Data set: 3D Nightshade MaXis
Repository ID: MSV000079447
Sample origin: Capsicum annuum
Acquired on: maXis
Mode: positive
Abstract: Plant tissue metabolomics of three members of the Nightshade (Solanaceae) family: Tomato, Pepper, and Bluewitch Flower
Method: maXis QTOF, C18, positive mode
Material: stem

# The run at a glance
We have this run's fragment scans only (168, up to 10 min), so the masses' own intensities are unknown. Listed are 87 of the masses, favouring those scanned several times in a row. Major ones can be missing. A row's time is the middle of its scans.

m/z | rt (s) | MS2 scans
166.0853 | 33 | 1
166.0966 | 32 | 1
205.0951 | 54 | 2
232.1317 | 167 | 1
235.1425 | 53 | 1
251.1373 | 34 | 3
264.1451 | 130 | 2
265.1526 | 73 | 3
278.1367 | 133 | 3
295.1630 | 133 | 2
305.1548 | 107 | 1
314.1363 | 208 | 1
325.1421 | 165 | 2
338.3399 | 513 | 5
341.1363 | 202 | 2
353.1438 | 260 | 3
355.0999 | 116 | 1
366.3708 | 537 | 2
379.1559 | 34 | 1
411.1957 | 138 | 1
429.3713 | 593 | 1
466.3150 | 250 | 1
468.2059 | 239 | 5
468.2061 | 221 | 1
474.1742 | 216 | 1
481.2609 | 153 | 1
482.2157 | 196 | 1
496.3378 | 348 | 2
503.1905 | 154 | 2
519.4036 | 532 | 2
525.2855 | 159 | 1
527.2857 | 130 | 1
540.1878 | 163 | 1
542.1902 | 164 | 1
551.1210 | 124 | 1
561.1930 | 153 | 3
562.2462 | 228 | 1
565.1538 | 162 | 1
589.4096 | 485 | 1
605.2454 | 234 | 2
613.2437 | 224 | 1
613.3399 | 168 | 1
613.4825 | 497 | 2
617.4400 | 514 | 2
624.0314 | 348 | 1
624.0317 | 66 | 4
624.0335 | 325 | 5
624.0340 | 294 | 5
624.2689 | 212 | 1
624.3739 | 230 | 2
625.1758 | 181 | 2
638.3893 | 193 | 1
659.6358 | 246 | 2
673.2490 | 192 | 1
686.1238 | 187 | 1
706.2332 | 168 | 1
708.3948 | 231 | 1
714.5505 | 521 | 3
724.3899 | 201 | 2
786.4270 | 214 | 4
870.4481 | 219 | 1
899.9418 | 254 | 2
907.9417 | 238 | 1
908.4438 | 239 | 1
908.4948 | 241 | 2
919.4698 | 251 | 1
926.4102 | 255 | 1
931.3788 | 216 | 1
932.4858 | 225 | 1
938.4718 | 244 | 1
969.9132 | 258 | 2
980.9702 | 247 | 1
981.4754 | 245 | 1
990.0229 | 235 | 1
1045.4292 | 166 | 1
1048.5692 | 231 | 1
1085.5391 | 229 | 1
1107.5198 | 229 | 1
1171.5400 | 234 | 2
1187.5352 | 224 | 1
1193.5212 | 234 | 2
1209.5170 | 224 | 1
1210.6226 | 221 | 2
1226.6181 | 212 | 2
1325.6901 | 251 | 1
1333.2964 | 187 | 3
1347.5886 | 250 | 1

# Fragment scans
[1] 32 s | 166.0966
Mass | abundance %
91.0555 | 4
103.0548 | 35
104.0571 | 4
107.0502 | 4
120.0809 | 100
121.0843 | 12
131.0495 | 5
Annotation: Likely formula C8H11N3O ([M+H]+, ion C8H12N3O+).

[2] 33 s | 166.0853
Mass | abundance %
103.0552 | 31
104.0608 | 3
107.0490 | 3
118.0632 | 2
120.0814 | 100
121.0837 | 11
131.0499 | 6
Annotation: [M+H]+ of C9H11NO2: Phenylalanine, NC(Cc1ccccc1)C(=O)O. Likely class: Carboxylic acids and derivatives.
Structure candidates for C9H11NO2 [M+H]+, most likely first:
Phenylalanine, NC(Cc1ccccc1)C(=O)O (0.94)
not listed (0.06)

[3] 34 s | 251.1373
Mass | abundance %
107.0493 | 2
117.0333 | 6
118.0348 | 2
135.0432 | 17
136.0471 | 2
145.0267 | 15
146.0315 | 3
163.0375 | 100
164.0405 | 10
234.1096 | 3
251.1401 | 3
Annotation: Assigned ions: 163.0375 C9H7O3+, 135.0432 C8H7O2+. Likely Caffeoyl putrescin, NCCCCNC(=O)C=Cc1ccc(O)c(O)c1 (C13H18N2O3, [M+H]+). Likely class: Cinnamic acids and derivatives.
Structure candidates for C13H18N2O3 [M+H]+, most likely first:
Caffeoyl putrescin, NCCCCNC(=O)C=Cc1ccc(O)c(O)c1 (0.88)
not listed (0.12)

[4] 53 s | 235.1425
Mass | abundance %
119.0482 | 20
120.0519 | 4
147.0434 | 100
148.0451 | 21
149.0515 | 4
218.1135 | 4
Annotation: Coumaroyl putrescin, C13H18N2O2, [M+H]+, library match (level 2). SMILES NCCCCNC(=O)C=Cc1ccc(O)cc1

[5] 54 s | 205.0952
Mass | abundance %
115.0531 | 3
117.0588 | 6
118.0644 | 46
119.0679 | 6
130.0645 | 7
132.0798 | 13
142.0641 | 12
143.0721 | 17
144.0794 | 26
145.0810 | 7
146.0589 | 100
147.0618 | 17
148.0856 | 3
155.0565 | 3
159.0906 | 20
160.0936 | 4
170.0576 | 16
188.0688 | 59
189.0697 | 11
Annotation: Assigned ions: 146.0589 C9H8NO+, 118.0644 C8H8N+. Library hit: Tryptophan; C11H12N2O2; [M+H]+; NC(Cc1c[nH]c2ccccc12)C(=O)O.

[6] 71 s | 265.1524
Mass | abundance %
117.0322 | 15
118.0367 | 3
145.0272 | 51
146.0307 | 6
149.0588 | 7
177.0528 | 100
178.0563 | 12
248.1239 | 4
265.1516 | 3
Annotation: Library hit: Feruloylputrescine; C14H20N2O3; [M+H]+; COc1cc(C=CC(=O)NCCCCN)ccc1O. Belongs to Phenylpropanoids and polyketides > Cinnamic acids and derivatives.

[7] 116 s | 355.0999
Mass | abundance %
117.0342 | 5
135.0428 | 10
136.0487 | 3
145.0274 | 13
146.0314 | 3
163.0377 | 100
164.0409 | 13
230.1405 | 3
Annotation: Characteristic ions: 163.0377 caffeoyl acylium. Chlorogenic Acid, C16H18O9, [M+H]+, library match (level 2). SMILES O=C(C=Cc1ccc(O)c(O)c1)OC1CC(O)(C(=O)O)CC(O)C1O Ambiguous: Cryptochlorogenic acid (O=C(C=Cc1ccc(O)c(O)c1)OC1C(O)CC(O)(C(=O)O)CC1O) fits too. (Organic oxygen compounds > Organooxygen compounds)

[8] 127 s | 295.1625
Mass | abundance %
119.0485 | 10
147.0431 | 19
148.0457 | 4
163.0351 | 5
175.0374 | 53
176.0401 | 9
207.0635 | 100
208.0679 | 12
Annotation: Likely Sinapoylputrescine, COc1cc(C=CC(=O)NCCCCN)cc(OC)c1O (C15H22N2O4, [M+H]+).
Structure candidates for C15H22N2O4 [M+H]+, most likely first:
Sinapoylputrescine, COc1cc(C=CC(=O)NCCCCN)cc(OC)c1O (0.77)
not listed (0.23)

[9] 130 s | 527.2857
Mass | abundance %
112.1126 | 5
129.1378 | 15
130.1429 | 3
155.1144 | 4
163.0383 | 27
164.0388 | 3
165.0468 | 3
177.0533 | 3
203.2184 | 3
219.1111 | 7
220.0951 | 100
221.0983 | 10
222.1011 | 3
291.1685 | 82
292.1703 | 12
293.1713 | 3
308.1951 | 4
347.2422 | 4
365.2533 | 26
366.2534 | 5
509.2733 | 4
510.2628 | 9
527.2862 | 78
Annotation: Tentatively O=C(C=Cc1ccc(O)c(O)c1)NCCCNCCCCNCCCNC(=O)C=Cc1ccc(O)c(O)c1 (C28H38N4O6, [M+H]+). Likely class: Cinnamic acids and derivatives.
Structure candidates for C28H38N4O6 [M+H]+, most likely first:
O=C(C=Cc1ccc(O)c(O)c1)NCCCNCCCCNCCCNC(=O)C=Cc1ccc(O)c(O)c1 (0.63)
NCCCNCCCCN(CCCNC(=O)C=Cc1ccc(O)c(O)c1)C(=O)C=Cc1ccc(O)c(O)c1 (0.04)
NCCCN(CCCCN(CCCN)C(=O)C=Cc1ccc(O)c(O)c1)C(=O)C=Cc1ccc(O)c(O)c1 (0.04)
not listed (0.29)

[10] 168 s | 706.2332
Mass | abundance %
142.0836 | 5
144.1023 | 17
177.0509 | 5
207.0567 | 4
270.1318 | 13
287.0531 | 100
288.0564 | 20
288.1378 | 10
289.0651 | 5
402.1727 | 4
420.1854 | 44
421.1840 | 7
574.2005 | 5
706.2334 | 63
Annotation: Likely formula C33H39NO16 ([M+H]+, ion C33H40NO16+). Likely class: Flavonoids.

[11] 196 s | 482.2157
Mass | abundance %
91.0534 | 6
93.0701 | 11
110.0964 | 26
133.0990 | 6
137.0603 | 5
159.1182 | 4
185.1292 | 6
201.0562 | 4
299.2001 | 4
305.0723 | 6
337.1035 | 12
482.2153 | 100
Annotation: Fragments: 110.0964 C7H12N+, 93.0701 C7H9+, 91.0534 C7H7+. Likely formula C27H31NO7 ([M+H]+, ion C27H32NO7+).
Structure candidates for C27H31NO7 [M+H]+, most likely first:
COc1cc(C2Oc3c(OC)cc(C=CC(=O)OC4CC5CCC(C4)N5)cc3C2CO)ccc1O (in silico) (0.22)
not listed (0.78)

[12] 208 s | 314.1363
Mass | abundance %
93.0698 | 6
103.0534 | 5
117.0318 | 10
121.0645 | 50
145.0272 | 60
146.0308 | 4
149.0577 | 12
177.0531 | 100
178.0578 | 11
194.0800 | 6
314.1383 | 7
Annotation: Fragment formulas: 194.0800 C10H12NO3+, 177.0531 C10H9O3+, 145.0272 C9H5O2+, 121.0645 C8H9O+, 103.0534 C8H7+, 93.0698 C7H9+. [M+H]+, C18H19NO4, COc1cc(C=CC(O)=NCCc2ccc(O)cc2)ccc1O, feruloyltyramine [level 2]

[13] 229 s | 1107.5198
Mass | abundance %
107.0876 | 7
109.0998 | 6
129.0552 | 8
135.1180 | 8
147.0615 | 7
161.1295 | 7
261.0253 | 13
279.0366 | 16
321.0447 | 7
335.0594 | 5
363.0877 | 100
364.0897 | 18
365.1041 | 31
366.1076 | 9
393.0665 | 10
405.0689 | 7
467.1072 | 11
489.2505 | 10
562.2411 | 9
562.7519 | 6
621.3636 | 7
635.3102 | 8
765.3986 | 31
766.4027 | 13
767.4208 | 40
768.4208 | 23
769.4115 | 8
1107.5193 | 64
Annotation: Peaks explained: 765.3986 C38H62NaO14+, 279.0366 C9H11O10+, 261.0253 C9H9O9+, 129.0552 C6H9O3+. [M+Na]+ of C50H84O25; a weak lead is Capsianoside ii, C=CC(C)(CCC=C(C)CCC=C(C)CCC=C(C)COC1OC(C)C(O)C(OC2OC(COC3OC(C)C(O)C(O)C3O)C(O)C(O)C2O)C1O)OC1OC(CO)C(O)C(O)C1OC1OC(CO)C(O)C(O)C1O or something close to it.

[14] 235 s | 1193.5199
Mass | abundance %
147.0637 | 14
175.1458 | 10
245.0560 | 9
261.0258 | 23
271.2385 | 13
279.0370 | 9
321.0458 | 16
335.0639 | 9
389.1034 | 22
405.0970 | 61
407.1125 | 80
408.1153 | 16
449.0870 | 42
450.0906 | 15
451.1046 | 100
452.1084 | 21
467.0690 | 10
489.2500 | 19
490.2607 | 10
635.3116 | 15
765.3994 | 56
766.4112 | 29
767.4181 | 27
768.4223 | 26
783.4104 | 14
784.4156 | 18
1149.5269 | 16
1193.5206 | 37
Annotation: Mass differences fit CO2 to 1149.5269. Likely formula C53H86O28 ([M+Na]+, ion C53H86NaO28+). Likely class: Prenol lipids. This ion alone may not settle the call.

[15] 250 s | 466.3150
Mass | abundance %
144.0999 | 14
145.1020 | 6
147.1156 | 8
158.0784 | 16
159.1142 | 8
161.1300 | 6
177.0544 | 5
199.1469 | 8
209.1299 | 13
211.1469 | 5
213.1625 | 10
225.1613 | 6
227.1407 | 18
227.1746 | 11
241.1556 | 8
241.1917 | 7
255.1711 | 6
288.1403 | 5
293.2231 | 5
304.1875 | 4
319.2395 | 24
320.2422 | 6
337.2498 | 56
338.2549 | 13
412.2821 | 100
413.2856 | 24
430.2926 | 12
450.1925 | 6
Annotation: Mass differences fit 2 H2O to 430.2926, 3 H2O to 412.2821. Likely glycocholic acid, CC(CCC(=O)NCC(=O)O)C1CCC2C3C(O)CC4CC(O)CCC4(C)C3CC(O)C12C (C26H43NO6, [M+H]+). Likely class: Steroids and steroid derivatives. This scan alone may not settle the call.
Structure candidates for C26H43NO6 [M+H]+, most likely first:
glycocholic acid, CC(CCC(=O)NCC(=O)O)C1CCC2C3C(O)CC4CC(O)CCC4(C)C3CC(O)C12C (0.83)
not listed (0.17)

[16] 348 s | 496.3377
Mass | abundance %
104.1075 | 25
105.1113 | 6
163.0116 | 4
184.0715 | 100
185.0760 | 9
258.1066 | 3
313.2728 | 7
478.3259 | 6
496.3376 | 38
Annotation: Fragments: 478.3259 C24H49NO6P+, 313.2728 C19H37O3+, 104.1075 C5H14NO+. Level 3: LPC 16:0 | C24H50NO7P | [M+H]+.

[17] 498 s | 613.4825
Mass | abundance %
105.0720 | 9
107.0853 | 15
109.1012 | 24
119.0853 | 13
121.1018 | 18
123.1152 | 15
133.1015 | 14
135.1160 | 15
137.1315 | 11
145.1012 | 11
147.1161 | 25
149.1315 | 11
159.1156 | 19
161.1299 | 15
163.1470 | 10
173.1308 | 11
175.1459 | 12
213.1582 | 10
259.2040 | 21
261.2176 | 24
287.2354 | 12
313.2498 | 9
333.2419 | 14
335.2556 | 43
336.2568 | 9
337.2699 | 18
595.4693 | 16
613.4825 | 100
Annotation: Likely formula C39H64O5 ([M+H]+, ion C39H65O5+).

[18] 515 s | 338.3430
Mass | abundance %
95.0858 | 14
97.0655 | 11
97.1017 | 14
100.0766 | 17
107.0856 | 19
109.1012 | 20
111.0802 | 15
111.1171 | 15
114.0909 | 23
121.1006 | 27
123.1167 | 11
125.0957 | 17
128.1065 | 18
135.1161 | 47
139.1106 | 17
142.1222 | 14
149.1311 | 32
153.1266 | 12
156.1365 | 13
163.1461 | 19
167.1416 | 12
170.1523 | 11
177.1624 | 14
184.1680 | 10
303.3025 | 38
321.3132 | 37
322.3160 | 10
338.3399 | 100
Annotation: Lipid FA 22:1 amide (C22H43NO, [M+H]+); chains and positions are not fixed.

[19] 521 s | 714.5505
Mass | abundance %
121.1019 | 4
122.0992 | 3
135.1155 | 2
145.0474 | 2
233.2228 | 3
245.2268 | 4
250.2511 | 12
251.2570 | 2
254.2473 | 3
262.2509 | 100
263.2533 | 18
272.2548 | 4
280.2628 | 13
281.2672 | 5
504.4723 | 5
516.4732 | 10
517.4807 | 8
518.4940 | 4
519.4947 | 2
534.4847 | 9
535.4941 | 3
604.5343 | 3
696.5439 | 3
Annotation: Tentatively the lipid HexCer 34:2;O3 (C40H75NO9, [M+H]+).

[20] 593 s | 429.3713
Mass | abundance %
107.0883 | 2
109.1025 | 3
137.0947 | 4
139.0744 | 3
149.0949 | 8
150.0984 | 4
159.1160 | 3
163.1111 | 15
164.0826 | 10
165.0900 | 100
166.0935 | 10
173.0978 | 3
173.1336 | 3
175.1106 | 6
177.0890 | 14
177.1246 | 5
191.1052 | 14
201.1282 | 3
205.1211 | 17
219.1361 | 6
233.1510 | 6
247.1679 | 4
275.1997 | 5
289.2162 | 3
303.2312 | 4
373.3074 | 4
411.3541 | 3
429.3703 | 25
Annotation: Likely formula C29H48O2 ([M+H]+, ion C29H49O2+).

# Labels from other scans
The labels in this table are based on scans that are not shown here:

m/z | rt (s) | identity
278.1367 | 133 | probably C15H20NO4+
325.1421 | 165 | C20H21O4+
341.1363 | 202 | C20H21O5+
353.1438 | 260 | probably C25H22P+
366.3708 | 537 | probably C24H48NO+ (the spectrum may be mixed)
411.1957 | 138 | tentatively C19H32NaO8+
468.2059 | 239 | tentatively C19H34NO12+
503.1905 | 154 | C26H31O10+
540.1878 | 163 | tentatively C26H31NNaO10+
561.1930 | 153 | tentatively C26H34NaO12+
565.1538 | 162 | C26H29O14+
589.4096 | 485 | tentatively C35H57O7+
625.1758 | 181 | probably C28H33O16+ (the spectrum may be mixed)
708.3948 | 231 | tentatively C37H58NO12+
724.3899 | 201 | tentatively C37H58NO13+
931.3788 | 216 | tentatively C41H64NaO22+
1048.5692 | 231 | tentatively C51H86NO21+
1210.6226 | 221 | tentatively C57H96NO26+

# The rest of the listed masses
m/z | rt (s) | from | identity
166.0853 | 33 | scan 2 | Phenylalanine, C9H11NO2 [M+H]+
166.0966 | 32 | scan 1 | probably C8H11N3O [M+H]+
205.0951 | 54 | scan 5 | putatively Tryptophan, C11H12N2O2 [M+H]+
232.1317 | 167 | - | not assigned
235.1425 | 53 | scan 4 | putatively Coumaroyl putrescin, C13H18N2O2 [M+H]+
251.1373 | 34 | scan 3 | likely Caffeoyl putrescin, C13H18N2O3 [M+H]+
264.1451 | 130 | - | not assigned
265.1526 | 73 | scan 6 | putatively Feruloylputrescine, C14H20N2O3 [M+H]+
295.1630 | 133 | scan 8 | likely Sinapoylputrescine, C15H22N2O4 [M+H]+
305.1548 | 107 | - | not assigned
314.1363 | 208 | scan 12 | putatively feruloyltyramine, C18H19NO4 [M+H]+
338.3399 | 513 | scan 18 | FA 22:1 amide, C22H43NO [M+H]+, usually a lab contaminant
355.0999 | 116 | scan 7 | putatively Chlorogenic Acid or an isomer, C16H18O9 [M+H]+
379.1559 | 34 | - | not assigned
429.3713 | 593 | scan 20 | probably C29H48O2 [M+H]+
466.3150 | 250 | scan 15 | likely glycocholic acid, C26H43NO6 [M+H]+
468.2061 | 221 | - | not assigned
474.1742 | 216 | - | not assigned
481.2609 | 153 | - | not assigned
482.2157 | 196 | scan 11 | probably C27H31NO7 [M+H]+
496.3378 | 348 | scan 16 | LPC 16:0, C24H50NO7P [M+H]+
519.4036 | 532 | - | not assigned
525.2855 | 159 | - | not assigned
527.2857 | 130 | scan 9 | tentatively O=C(C=Cc1ccc(O)c(O)c1)NCCCNCCCCNCCCNC(=O)C=Cc1ccc(O)c(O)c1, C28H38N4O6 [M+H]+
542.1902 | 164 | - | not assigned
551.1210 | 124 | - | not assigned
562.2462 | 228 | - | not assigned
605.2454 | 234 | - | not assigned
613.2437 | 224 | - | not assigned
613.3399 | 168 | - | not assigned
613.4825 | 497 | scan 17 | probably C39H64O5 [M+H]+
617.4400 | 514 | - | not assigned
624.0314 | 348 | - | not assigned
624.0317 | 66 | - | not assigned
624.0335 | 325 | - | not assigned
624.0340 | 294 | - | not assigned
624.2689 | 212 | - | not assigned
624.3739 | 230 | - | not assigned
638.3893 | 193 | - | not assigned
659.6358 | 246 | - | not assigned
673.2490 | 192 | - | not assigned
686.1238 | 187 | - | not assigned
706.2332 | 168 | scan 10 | probably C33H39NO16 [M+H]+
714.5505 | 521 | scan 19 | tentatively HexCer 34:2;O3, C40H75NO9 [M+H]+
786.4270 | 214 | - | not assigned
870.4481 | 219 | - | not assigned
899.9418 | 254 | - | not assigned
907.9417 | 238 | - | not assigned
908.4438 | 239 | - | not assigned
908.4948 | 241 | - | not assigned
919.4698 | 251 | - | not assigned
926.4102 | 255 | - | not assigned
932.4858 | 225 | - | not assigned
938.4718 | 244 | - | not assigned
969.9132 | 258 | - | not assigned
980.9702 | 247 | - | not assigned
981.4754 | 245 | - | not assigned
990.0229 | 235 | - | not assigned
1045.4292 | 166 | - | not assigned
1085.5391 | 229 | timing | probably [M+H]+ of the molecule that gives 1107.5198 (tentatively Capsianoside ii or an isomer)
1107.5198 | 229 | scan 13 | tentatively Capsianoside ii or an isomer, C50H84O25 [M+Na]+
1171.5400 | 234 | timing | probably [M+H]+ of the molecule that gives 1193.5212 (C53H86O28)
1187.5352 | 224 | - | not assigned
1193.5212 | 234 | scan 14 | probably C53H86O28 [M+Na]+
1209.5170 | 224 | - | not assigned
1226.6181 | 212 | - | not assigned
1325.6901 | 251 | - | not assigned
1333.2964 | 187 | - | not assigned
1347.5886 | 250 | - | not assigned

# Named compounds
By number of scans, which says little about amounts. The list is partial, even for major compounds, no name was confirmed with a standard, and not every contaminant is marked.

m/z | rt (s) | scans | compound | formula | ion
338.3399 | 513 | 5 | FA 22:1 amide, usually a lab contaminant | C22H43NO | [M+H]+
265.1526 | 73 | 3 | putatively Feruloylputrescine | C14H20N2O3 | [M+H]+
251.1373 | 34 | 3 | likely Caffeoyl putrescin | C13H18N2O3 | [M+H]+
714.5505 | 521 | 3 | tentatively HexCer 34:2;O3 | C40H75NO9 | [M+H]+
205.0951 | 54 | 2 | putatively Tryptophan | C11H12N2O2 | [M+H]+
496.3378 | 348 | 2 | LPC 16:0 | C24H50NO7P | [M+H]+
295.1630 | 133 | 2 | likely Sinapoylputrescine | C15H22N2O4 | [M+H]+
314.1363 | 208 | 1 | putatively feruloyltyramine | C18H19NO4 | [M+H]+
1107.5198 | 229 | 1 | tentatively Capsianoside ii or an isomer | C50H84O25 | [M+Na]+
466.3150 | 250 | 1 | likely glycocholic acid | C26H43NO6 | [M+H]+
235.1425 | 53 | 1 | putatively Coumaroyl putrescin | C13H18N2O2 | [M+H]+
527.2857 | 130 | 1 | tentatively O=C(C=Cc1ccc(O)c(O)c1)NCCCNCCCCNCCCNC(=O)C=Cc1ccc(O)c(O)c1 | C28H38N4O6 | [M+H]+
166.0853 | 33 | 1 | Phenylalanine | C9H11NO2 | [M+H]+
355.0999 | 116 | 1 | putatively Chlorogenic Acid or an isomer | C16H18O9 | [M+H]+